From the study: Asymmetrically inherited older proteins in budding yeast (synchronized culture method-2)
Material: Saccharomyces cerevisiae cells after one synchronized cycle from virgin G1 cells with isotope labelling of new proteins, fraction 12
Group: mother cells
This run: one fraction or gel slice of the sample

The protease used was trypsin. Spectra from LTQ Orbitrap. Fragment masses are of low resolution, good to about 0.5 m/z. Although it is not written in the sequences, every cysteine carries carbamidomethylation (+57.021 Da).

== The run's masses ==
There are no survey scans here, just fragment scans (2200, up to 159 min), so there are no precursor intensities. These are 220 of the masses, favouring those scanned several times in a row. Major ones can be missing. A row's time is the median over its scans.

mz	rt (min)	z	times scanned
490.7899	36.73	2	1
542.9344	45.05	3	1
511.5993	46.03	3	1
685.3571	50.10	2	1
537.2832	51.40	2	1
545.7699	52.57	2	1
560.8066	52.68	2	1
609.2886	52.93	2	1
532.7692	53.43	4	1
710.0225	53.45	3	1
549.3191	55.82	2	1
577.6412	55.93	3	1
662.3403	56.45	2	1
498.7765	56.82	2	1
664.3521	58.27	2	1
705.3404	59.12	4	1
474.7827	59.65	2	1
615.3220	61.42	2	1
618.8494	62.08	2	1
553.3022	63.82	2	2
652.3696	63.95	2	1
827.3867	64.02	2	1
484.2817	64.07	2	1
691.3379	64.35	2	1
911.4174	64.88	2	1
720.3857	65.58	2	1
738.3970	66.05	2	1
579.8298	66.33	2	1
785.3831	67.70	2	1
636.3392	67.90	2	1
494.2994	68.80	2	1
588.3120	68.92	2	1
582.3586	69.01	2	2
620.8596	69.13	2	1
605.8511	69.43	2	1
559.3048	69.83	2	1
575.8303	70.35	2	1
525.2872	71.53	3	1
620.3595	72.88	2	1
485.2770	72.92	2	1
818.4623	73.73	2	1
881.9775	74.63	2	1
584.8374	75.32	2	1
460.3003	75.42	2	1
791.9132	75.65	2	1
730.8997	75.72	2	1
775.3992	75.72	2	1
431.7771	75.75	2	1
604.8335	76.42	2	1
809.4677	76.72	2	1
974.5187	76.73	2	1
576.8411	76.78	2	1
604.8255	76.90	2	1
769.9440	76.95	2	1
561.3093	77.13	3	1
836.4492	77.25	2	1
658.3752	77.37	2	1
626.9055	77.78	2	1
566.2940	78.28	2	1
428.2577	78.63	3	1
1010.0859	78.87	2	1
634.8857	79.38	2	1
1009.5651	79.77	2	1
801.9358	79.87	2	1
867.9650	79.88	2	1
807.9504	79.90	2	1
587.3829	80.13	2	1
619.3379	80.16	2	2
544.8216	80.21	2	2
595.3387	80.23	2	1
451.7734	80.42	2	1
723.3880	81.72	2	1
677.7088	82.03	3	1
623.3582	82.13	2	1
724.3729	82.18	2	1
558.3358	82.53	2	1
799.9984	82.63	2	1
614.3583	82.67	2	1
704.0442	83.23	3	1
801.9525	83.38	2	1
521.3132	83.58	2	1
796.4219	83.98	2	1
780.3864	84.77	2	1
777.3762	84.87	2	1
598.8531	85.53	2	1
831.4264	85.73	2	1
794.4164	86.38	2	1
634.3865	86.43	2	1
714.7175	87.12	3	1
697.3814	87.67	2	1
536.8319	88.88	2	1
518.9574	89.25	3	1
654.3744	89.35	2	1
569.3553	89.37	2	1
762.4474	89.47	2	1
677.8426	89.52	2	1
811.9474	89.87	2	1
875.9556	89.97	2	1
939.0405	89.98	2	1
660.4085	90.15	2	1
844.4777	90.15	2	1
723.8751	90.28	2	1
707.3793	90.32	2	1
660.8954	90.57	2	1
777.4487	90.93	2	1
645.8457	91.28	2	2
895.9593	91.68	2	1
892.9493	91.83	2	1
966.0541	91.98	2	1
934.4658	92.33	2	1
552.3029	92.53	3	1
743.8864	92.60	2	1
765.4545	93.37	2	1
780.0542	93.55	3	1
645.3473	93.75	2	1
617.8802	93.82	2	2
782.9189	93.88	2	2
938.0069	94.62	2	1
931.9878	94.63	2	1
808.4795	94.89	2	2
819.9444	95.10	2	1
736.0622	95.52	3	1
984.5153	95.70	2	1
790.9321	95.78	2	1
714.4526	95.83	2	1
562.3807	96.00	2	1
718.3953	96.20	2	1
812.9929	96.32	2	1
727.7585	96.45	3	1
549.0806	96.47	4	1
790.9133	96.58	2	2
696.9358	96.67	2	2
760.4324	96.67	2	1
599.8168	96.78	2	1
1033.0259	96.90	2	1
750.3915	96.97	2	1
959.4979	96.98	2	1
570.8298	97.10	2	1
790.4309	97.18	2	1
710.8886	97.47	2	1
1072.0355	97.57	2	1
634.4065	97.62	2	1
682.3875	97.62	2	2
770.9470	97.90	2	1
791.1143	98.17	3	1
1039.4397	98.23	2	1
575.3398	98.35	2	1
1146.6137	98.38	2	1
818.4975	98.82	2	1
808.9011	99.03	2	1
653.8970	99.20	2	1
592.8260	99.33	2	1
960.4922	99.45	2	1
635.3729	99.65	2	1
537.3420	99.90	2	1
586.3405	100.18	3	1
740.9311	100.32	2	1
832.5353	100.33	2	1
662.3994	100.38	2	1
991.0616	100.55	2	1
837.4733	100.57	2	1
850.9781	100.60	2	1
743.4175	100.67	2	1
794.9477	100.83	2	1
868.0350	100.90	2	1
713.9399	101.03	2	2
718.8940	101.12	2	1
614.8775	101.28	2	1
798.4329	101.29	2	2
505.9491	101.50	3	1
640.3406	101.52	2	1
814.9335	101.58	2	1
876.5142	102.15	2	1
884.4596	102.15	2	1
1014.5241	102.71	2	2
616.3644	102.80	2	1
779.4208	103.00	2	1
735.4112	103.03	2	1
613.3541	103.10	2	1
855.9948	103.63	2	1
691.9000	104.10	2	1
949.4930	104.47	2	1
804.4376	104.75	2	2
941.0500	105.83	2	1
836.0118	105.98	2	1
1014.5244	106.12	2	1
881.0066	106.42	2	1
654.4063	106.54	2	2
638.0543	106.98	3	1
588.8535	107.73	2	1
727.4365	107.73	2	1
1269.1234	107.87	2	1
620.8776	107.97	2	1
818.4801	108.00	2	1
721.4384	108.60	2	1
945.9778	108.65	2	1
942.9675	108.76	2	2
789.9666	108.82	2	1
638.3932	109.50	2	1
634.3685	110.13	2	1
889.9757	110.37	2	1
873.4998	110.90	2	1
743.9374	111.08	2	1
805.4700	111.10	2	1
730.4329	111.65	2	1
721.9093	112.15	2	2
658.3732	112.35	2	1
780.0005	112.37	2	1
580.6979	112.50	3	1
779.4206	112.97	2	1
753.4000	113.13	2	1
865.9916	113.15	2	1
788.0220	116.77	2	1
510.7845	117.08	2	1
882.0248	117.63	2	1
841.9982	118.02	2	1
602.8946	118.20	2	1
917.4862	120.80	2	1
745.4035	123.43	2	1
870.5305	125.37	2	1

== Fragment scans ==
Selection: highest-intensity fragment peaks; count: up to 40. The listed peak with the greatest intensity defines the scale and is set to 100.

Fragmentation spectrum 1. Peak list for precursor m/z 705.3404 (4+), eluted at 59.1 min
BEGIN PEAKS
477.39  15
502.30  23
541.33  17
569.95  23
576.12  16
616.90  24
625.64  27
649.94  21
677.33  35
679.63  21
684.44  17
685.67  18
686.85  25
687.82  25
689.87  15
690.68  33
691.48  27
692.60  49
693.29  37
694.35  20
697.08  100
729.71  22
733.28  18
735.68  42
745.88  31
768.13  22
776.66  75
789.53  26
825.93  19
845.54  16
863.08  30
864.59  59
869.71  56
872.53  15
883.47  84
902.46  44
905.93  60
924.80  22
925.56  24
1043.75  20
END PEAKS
Ion assignments:
b10++ 477.39
y4+ 502.30
b11++ 541.33
y9++ 569.95
b19+++ 649.94
y17+++ 677.33
b8+ 733.28
b21+++ 735.68
y13++ or b16++ 776.66
y14++ 825.93
y15++ 869.71
y7+ 872.53
y24+++ 883.47
y25+++ 902.46
y18++ 1043.75
Sequence: NGGGGRPHGYQSVGNIEHEEQIAQQR
Confidence: high
Protein: V-type proton ATPase subunit a, Golgi isoform (STV1, P37296)

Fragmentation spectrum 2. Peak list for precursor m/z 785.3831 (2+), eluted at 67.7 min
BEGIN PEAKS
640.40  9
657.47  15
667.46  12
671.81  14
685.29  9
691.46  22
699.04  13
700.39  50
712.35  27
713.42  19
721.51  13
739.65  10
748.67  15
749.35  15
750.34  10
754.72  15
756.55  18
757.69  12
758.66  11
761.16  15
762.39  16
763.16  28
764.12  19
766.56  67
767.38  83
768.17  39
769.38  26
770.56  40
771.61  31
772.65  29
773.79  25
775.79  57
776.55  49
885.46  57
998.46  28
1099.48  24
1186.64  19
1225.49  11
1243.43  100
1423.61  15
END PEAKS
Ion assignments:
y5+ or a8+ 657.47
b8-H2O+ 667.46
y12++ 671.81
b8+ 685.29
y13++ 700.39
y7+ 885.46
y8+ 998.46
y9+ 1099.48
y10+ 1186.64
y11-H2O+ 1225.49
y11+ 1243.43
b14+ 1423.61
Sequence: AVGVGSTLNNSEMYK
Confidence: high
Protein: Transcription factor SPN1 (SPN1, Q06505)

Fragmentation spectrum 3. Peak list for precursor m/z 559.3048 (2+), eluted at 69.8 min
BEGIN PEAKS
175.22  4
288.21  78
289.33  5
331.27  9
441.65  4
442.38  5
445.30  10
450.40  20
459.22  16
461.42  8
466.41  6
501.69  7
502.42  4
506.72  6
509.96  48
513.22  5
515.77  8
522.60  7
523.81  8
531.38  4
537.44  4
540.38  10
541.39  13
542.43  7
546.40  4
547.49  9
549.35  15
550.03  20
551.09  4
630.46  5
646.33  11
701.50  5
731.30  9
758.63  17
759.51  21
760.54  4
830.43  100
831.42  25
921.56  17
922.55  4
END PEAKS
Ion assignments:
y1+ 175.22
y2+ 288.21
y8++ 461.42
y9++ 509.96
y5+ 630.46
y6+ 701.50
y7+ 758.63
b8+ 830.43
b8+ 13C 831.42
y8+ 921.56
y8+ 13C 922.55
Sequence: VPYGANIDIR
Confidence: high
Protein: GPN-loop GTPase 1 (NPA3, P47122)

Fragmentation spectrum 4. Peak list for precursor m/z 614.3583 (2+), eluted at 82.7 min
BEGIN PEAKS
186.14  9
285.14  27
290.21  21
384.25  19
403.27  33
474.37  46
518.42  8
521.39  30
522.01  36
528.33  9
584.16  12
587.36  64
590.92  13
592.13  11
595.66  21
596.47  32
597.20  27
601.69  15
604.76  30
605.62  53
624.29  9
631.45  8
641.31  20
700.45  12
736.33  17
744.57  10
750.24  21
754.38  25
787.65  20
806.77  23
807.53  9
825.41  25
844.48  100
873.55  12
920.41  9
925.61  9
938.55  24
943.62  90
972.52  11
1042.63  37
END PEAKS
Ion assignments:
b2+ 186.14
b3+ 285.14
y2+ 290.21
b4+ 384.25
y3+ 403.27
y4+ 474.37
y10++ 522.01
b6+ 528.33
y5+ 587.36
precursor-H2O++ 605.62
b7-NH3+ 624.29
b7+ 641.31
y6+ 700.45
b8+ 754.38
b9+ 825.41
y8+ 844.48
y9-H2O+ 925.61
b10+ 938.55
y9+ 943.62
y10+ 1042.63
Sequence: GQVVGSIIALDR
Confidence: high
Protein: Orotate phosphoribosyltransferase 1 (URA5, P13298)

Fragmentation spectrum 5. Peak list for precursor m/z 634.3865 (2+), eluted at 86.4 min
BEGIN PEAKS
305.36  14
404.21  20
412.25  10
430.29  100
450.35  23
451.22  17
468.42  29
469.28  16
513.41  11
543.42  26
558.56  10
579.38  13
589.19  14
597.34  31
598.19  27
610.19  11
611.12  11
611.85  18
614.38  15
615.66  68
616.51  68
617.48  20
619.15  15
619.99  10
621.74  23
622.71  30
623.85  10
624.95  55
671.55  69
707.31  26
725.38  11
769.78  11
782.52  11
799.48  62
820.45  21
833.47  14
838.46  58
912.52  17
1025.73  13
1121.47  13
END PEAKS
Ion assignments:
y4-H2O+ 412.25
y4+ 430.29
b4+ 469.28
y10++ 513.41
y5+ 543.42
b5-H2O+ 579.38
b5+ 597.34
y6+ 614.38
precursor-H2O++ 624.95
y7+ 671.55
b7-H2O+ 707.31
b7+ 725.38
y8+ 799.48
b8-H2O+ 820.45
b8+ 838.46
y9+ 912.52
y10+ 1025.73
Sequence: EILIQGALPSVK
Confidence: high
Protein: Acetyl-CoA carboxylase (ACC1, Q00955)

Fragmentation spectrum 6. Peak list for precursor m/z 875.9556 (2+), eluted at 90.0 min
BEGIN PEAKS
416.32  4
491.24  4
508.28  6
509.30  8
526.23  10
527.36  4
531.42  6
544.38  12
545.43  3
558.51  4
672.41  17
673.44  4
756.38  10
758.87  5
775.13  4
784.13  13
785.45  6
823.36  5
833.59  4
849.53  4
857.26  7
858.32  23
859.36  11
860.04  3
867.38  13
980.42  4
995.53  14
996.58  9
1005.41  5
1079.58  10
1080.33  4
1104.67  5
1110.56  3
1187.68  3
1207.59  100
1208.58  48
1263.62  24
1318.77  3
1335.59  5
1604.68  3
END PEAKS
Ion assignments:
b5+ 416.32
b6-H2O+ 526.23
b6+ 544.38
b6+ 13C 545.43
y4+ 558.51
y5+ 672.41
y5+ 13C 673.44
b8+ 756.38
y14++ 784.13
y6+ 785.45
y8+ 995.53
y8+ 13C 996.58
b11+ 1079.58
y9+ 1110.56
y10+ 1207.59
y10+ 13C 1208.58
y11-NH3+ 1318.77
y11+ 1335.59
b15+ 1604.68
Sequence: LASSGQPDPLINTYFK
Confidence: high
Protein: Myosin-5 (MYO5, Q04439)

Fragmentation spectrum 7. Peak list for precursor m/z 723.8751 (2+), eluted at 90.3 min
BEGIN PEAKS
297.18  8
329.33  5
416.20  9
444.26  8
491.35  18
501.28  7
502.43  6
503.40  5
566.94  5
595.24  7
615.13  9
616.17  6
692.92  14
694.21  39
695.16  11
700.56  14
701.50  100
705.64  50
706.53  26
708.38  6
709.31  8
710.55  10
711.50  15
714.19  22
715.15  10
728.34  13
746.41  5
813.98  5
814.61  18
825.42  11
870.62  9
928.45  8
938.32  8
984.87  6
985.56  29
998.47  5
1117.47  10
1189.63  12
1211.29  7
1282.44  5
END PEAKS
Ion assignments:
b3-H2O+ 297.18
b4-H2O+ 444.26
y4+ 491.35
b5-H2O+ 501.28
y10++ 566.94
b6-H2O+ 615.13
y6+ 701.50
b7-H2O+ 728.34
b7+ 746.41
y7+ 814.61
b8-H2O+ 825.42
y9+ 985.56
y11+ 1189.63
Sequence: EQGFGNLPICIAK
Confidence: high
Protein: C-1-tetrahydrofolate synthase, cytoplasmic (ADE3, P07245)

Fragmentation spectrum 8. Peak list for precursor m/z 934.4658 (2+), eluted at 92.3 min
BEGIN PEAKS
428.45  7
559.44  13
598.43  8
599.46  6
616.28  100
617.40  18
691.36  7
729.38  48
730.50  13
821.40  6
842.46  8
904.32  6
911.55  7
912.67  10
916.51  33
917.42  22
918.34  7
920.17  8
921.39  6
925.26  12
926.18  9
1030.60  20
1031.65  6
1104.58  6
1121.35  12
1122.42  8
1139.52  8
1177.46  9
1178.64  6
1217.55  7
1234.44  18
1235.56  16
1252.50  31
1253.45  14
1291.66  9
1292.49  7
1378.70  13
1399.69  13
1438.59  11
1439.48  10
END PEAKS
Ion assignments:
y7+ 616.28
y7+ 13C 617.40
b7+ 691.36
y8+ 729.38
y8+ 13C 730.50
b8-NH3+ 821.40
y9+ 842.46
y10-H2O+ 911.55
precursor-H2O++ 925.26
y11+ 1030.60
y11+ 13C 1031.65
b11+ 1139.52
y12+ 1177.46
y12+ 13C 1178.64
b12+ 1252.50
b12+ 13C 1253.45
y13+ 1291.66
y13+ 13C 1292.49
y14+ 1378.70
Sequence: VGFGESNFTSIIGPNGSGK
Confidence: fairly high
Protein: Structural maintenance of chromosomes protein 1 (SMC1, P32908)

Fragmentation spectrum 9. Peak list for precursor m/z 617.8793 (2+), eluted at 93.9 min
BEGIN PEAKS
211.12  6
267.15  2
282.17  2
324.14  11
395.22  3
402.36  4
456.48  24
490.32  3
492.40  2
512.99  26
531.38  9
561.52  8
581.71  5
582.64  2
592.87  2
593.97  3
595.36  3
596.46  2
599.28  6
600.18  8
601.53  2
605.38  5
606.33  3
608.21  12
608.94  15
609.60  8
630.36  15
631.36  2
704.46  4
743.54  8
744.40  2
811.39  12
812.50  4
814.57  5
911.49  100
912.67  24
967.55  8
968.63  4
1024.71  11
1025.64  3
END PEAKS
Ion assignments:
b2+ 211.12
b3+ 324.14
y3+ 402.36
y8++ 456.48
b5+ 492.40
y9++ 512.99
y4+ 531.38
y10++ 561.52
b6+ 605.38
precursor-H2O++ 608.94
y5+ 630.36
y5+ 13C 631.36
b7+ 704.46
y6+ 743.54
y6+ 13C 744.40
y7+ 814.57
y8+ 911.49
y8+ 13C 912.67
y9+ 1024.71
y9+ 13C 1025.64
Sequence: LPLPAIVEINR
Confidence: high
Protein: Glycerol-3-phosphate O-acyltransferase 2 (GPT2, P36148)

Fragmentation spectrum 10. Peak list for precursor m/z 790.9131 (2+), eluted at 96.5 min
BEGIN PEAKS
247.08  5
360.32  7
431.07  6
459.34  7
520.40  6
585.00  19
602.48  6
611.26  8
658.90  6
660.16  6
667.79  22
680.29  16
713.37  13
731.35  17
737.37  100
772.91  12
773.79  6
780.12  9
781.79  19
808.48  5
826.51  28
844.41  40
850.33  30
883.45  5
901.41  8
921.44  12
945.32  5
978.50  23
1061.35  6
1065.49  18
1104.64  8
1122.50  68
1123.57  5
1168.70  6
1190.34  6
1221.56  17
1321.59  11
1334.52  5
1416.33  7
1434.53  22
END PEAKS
Ion assignments:
b2+ 247.08
b3+ 360.32
b4+ 459.34
y4+ 520.40
y12-H2O++ 602.48
y12++ 611.26
y13-H2O++ 658.90
y13++ 667.79
y5+ 680.29
b8-H2O+ 713.37
b8+ 731.35
y6+ 737.37
precursor-H2O++ 781.79
b9-H2O+ 826.51
b9+ 844.41
y7+ 850.33
b10-H2O+ 883.45
b10+ 901.41
y8+ 921.44
y9+ 978.50
y10+ 1065.49
y11+ 1122.50
y11+ 13C 1123.57
y12+ 1221.56
b13+ 1321.59
y13+ 1334.52
Sequence: VFLVGSGAIGCEMLK
Confidence: high
Protein: Ubiquitin-activating enzyme E1 1 (UBA1, P22515)

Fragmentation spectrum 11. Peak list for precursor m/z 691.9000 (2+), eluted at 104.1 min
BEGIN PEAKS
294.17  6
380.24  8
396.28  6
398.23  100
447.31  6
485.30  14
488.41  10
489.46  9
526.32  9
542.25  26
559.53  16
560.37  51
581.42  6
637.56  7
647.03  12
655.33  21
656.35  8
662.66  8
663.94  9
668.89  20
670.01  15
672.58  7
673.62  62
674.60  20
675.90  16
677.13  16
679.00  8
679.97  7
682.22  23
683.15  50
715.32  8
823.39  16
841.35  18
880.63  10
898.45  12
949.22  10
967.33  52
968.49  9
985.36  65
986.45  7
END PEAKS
Ion assignments:
y4-H2O+ 380.24
y4+ 398.23
y5+ 485.30
y6+ 542.25
y7+ 655.33
y7+ 13C 656.35
precursor-H2O++ 683.15
b8-H2O+ 823.39
b8+ 841.35
b9+ 898.45
Sequence: ESVVSLILGSPPGK
Confidence: fairly high
Protein: Pre-rRNA-processing protein PNO1 (PNO1, Q99216)

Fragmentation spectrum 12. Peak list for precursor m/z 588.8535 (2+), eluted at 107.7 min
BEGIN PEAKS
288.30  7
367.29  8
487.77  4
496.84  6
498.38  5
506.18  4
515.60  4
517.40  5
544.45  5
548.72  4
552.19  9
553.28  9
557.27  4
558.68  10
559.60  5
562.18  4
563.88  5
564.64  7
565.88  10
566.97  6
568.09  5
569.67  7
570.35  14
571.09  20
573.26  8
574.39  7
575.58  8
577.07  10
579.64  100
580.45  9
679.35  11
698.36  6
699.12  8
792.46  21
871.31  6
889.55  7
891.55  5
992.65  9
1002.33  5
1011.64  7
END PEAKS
Ion assignments:
y2+ 288.30
b4-H2O+ 367.29
y8++ 496.84
b5+ 498.38
precursor-H2O++ 579.64
y5+ 679.35
y6+ 792.46
b8+ 889.55
y7+ 891.55
y8+ 992.65
Sequence: ALTVIDYLIR
Confidence: high
Protein: Epsin-1 (ENT1, Q12518)

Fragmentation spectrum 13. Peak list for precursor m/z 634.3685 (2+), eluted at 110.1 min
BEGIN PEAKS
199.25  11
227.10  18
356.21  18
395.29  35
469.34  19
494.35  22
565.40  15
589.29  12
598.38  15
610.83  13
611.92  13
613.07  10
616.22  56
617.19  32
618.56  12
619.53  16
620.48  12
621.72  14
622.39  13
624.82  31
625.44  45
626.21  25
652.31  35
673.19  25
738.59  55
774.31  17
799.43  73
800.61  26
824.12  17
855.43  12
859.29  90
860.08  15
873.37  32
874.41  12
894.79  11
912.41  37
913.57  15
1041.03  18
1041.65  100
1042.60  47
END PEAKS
Ion assignments:
a2+ 199.25
b2+ 227.10
b3+ 356.21
y3+ 395.29
b4+ 469.34
y4+ 494.35
y5+ 565.40
b5-H2O+ 598.38
b5+ 616.22
precursor-H2O++ 625.44
y6+ 652.31
b7+ 774.31
y7+ 799.43
y7+ 13C 800.61
b8-H2O+ 855.43
b8+ 873.37
b8+ 13C 874.41
y8+ 912.41
y8+ 13C 913.57
y9+ 1041.65
y9+ 13C 1042.60
Sequence: IIEIFSAVFTK
Confidence: high
Protein: Importin subunit beta-4 (KAP123, P40069)

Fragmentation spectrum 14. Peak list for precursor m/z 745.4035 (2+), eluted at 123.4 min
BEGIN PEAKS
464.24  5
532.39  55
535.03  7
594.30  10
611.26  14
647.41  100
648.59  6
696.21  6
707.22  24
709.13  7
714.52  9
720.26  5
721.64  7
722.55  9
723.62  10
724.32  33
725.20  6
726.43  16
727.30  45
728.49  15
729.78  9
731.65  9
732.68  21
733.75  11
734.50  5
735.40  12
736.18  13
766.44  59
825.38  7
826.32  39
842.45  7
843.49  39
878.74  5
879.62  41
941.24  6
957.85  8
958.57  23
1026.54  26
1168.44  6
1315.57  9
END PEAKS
Ion assignments:
b4+ 464.24
b5-NH3+ 594.30
b5+ 611.26
b6-NH3+ 707.22
b6+ 724.32
b6+ 13C 725.20
precursor-H2O++ 736.18
y6+ 766.44
y7+ 879.62
y8+ 1026.54
Sequence: AFNMFILDPIFR[Label:13C(6)]
Confidence: low
Protein: Elongation factor 2 (EFT1, P32324), if the peptide is right

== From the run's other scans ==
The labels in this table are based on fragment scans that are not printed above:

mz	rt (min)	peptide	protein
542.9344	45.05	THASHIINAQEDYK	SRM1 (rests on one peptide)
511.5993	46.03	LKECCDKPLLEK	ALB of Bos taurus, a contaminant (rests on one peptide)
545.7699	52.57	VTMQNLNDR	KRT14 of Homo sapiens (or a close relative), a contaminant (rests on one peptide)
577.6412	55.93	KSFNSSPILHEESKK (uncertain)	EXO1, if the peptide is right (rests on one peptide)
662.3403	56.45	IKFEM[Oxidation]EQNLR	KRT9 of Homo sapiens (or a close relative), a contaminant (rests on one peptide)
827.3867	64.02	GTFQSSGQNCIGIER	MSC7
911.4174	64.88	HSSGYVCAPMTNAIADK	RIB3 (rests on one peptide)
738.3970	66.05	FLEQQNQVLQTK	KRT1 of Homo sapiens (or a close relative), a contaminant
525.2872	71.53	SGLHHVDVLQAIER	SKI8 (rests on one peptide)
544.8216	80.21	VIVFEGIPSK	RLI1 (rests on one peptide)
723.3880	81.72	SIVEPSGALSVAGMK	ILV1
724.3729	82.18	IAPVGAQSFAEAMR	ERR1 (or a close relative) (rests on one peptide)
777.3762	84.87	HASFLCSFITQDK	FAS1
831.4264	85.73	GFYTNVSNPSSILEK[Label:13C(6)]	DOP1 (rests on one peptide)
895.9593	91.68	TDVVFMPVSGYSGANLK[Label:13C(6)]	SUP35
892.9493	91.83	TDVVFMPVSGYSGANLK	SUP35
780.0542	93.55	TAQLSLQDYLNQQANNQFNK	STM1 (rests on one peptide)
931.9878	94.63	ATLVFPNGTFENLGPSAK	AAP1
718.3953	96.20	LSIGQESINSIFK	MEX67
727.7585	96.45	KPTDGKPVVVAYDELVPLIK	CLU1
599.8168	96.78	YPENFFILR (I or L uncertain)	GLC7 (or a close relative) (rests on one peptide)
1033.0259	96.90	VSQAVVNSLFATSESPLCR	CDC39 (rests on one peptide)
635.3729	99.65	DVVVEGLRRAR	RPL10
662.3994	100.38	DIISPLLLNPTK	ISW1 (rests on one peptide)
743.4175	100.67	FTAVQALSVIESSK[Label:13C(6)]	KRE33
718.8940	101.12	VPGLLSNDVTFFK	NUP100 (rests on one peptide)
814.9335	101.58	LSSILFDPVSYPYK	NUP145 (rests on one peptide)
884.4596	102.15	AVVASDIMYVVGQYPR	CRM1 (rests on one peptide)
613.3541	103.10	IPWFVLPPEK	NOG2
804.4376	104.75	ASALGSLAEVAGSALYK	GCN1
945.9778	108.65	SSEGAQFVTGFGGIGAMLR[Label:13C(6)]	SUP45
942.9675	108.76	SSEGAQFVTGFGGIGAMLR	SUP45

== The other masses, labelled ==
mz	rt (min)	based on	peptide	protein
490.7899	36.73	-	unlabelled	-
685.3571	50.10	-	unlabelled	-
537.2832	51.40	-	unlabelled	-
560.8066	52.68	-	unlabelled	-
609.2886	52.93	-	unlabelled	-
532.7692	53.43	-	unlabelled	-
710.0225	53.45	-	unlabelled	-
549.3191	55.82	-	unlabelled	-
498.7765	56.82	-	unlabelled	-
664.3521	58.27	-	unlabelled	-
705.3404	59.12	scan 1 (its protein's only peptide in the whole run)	NGGGGRPHGYQSVGNIEHEEQIAQQR	STV1 (rests on one peptide)
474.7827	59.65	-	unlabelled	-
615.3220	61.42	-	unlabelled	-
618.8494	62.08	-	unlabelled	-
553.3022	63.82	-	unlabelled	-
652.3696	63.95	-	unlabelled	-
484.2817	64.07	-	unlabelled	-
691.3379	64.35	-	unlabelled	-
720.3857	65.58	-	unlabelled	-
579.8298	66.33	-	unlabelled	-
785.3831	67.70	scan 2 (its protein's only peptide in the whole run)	AVGVGSTLNNSEMYK	SPN1 (rests on one peptide)
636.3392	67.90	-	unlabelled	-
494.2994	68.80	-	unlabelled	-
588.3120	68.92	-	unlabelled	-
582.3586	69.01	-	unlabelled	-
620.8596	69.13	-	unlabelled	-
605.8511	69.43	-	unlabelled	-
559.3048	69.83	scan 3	VPYGANIDIR	NPA3
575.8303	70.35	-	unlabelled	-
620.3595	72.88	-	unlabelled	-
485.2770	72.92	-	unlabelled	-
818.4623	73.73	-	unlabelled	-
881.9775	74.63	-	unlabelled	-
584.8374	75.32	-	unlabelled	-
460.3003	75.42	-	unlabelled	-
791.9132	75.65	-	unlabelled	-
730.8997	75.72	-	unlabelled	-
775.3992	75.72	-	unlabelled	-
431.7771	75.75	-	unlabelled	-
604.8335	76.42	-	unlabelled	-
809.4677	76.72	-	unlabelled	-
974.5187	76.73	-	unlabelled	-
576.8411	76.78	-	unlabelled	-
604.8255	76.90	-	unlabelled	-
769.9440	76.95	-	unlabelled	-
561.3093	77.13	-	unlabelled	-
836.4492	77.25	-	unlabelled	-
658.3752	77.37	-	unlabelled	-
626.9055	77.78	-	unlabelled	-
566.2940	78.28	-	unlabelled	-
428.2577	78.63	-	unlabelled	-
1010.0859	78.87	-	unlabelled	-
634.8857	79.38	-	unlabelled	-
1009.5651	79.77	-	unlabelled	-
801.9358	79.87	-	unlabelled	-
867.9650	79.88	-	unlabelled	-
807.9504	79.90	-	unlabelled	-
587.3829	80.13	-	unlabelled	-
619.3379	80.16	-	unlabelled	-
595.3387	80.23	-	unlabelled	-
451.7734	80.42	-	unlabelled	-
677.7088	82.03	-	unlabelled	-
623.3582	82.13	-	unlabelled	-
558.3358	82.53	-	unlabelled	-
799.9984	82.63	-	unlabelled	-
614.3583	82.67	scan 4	GQVVGSIIALDR	URA5
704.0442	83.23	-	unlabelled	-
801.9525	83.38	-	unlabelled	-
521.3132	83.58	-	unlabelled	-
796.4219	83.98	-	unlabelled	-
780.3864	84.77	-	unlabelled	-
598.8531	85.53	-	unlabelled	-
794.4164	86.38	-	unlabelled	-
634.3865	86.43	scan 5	EILIQGALPSVK	ACC1
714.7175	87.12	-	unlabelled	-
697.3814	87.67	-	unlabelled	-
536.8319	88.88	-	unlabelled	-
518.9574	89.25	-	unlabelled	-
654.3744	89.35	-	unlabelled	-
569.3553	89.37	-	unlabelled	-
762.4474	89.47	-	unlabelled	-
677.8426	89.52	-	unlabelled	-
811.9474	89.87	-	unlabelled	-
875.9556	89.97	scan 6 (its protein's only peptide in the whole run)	LASSGQPDPLINTYFK	MYO5 (rests on one peptide)
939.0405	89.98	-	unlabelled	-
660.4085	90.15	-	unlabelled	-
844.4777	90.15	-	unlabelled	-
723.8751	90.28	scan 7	EQGFGNLPICIAK	ADE3
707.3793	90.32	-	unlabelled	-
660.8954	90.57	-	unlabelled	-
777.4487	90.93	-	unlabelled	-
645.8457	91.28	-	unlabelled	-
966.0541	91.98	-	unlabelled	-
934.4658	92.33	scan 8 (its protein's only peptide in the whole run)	VGFGESNFTSIIGPNGSGK	SMC1 (rests on one peptide)
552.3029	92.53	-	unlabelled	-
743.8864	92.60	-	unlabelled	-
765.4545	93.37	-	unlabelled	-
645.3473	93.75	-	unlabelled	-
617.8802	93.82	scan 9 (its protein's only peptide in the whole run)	LPLPAIVEINR	GPT2 (rests on one peptide)
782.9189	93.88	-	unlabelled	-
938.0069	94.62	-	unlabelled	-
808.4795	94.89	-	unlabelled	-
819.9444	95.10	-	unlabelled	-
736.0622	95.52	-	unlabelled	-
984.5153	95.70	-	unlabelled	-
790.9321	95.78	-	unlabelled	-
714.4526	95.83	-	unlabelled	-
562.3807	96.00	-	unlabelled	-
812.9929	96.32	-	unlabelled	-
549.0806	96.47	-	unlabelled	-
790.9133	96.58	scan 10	VFLVGSGAIGCEMLK	UBA1
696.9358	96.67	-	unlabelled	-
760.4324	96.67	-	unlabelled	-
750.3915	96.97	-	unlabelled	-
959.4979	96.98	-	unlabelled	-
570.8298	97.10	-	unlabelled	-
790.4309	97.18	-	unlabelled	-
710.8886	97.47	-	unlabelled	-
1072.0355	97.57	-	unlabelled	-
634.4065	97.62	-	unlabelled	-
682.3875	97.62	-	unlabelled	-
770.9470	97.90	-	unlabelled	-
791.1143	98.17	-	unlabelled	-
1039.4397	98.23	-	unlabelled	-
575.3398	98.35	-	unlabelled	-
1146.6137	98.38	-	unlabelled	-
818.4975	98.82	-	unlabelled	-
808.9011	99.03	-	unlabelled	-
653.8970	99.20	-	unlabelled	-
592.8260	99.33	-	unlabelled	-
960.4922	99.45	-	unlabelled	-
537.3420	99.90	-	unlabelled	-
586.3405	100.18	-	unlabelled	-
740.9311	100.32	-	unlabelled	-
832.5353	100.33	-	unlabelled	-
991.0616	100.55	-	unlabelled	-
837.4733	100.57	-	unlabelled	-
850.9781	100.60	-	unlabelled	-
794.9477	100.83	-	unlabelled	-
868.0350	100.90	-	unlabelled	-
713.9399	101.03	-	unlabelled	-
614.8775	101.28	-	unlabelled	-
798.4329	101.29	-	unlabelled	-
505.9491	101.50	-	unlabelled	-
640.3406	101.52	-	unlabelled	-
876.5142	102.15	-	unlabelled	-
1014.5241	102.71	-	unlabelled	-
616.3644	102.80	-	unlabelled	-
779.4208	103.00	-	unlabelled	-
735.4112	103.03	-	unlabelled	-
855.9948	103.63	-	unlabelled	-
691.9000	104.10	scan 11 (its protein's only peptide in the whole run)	ESVVSLILGSPPGK	PNO1 (rests on one peptide)
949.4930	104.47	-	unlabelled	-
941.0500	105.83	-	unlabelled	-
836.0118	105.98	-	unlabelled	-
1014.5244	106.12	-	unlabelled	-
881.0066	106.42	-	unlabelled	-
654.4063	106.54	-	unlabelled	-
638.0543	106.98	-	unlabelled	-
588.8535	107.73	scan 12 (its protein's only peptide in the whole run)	ALTVIDYLIR	ENT1 (rests on one peptide)
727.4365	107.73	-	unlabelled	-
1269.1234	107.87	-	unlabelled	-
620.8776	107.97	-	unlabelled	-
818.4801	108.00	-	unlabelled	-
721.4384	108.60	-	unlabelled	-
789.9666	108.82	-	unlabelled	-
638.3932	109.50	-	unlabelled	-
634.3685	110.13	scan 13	IIEIFSAVFTK	KAP123
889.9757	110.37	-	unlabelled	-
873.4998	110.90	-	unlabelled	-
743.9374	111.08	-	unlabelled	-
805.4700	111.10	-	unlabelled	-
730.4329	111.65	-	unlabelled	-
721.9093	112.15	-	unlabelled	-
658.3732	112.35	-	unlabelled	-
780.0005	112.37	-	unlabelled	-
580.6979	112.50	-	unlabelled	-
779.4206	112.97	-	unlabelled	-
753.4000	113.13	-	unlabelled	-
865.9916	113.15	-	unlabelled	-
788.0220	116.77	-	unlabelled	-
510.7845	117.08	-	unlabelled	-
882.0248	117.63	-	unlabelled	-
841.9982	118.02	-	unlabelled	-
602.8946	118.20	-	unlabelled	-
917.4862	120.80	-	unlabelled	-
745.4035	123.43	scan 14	AFNMFILDPIFR[Label:13C(6)] (uncertain)	EFT1, if the peptide is right
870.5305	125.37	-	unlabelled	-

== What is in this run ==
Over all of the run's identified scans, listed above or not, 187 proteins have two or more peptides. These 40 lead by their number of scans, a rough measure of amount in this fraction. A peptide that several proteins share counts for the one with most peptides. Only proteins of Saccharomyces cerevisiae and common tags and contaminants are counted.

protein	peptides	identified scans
Multifunctional protein URA2 (URA2, P07259)	12	13
Fructose-bisphosphate aldolase (FBA1, P14540)	4	13
Ribosome-associated molecular chaperone SSB2 (SSB2, P40150)	6	11
Elongation factor 2 (EFT1, P32324)	8	10
Fatty acid synthase subunit alpha (FAS2, P19097)	9	9
Importin subunit beta-4 (KAP123, P40069)	9	9
Pyruvate kinase 1 (CDC19, P00549)	7	9
ATP-dependent 6-phosphofructokinase subunit alpha (PFK1, P16861)	7	9
Large ribosomal subunit protein uL14A (RPL23A, P0CX41)	2	9
Pyruvate decarboxylase isozyme 1 (PDC1, P06169)	3	8
Cystathionine beta-synthase (CYS4, P32582)	7	7
Fatty acid synthase subunit beta (FAS1, P07149)	7	7
Hexokinase-2 (HXK2, P04807)	5	7
Heat shock protein 104 (HSP104, P31539)	6	6
ATP synthase subunit beta, mitochondrial (ATP2, P00830)	6	6
Lysine--tRNA ligase, cytoplasmic (KRS1, P15180)	5	6
Elongation factor 1-alpha (TEF1, P02994)	4	6
Phosphoglycerate kinase (PGK1, P00560)	3	6
Acetyl-CoA carboxylase (ACC1, Q00955)	5	5
Heat shock protein SSA2 (SSA2, P10592)	5	5
Protein SCP160 (SCP160, P06105)	5	5
3-isopropylmalate dehydratase (LEU1, P07264)	4	5
eIF-2-alpha kinase activator GCN1 (GCN1, P33892)	4	5
ATP-dependent molecular chaperone HSC82 (HSC82, P15108) (or a close relative)	4	5
Adenosylhomocysteinase (SAH1, P39954)	4	5
Large ribosomal subunit protein uL16 (RPL10, P41805)	3	5
Magnesium-activated aldehyde dehydrogenase, cytosolic (ALD6, P54115)	3	5
S-adenosylmethionine synthase 2 (SAM2, P19358) (or a close relative)	2	5
Cell wall mannoprotein HSP150 (HSP150, P32478)	4	4
Non-selective voltage-gated ion channel 1 (POR1, P04840)	4	4
Alcohol dehydrogenase 1 (ADH1, P00330)	4	4
Dihydroxy-acid dehydratase, mitochondrial (ILV3, P39522)	4	4
Pyruvate dehydrogenase E1 component subunit alpha, mitochondrial (PDA1, P16387)	4	4
ADP,ATP carrier protein 2 (PET9, P18239)	4	4
Import motor subunit, mitochondrial (SSC1, P0CS90)	4	4
RNA cytidine acetyltransferase (KRE33, P53914)	4	4
Aldehyde dehydrogenase [NAD(P)+] 1 (ALD2, P47771)	4	4
NADP-specific glutamate dehydrogenase 1 (GDH1, P07262)	4	4
Pentafunctional AROM polypeptide (ARO1, P08566)	3	4
Nuclear segregation protein BFR1 (BFR1, P38934)	3	4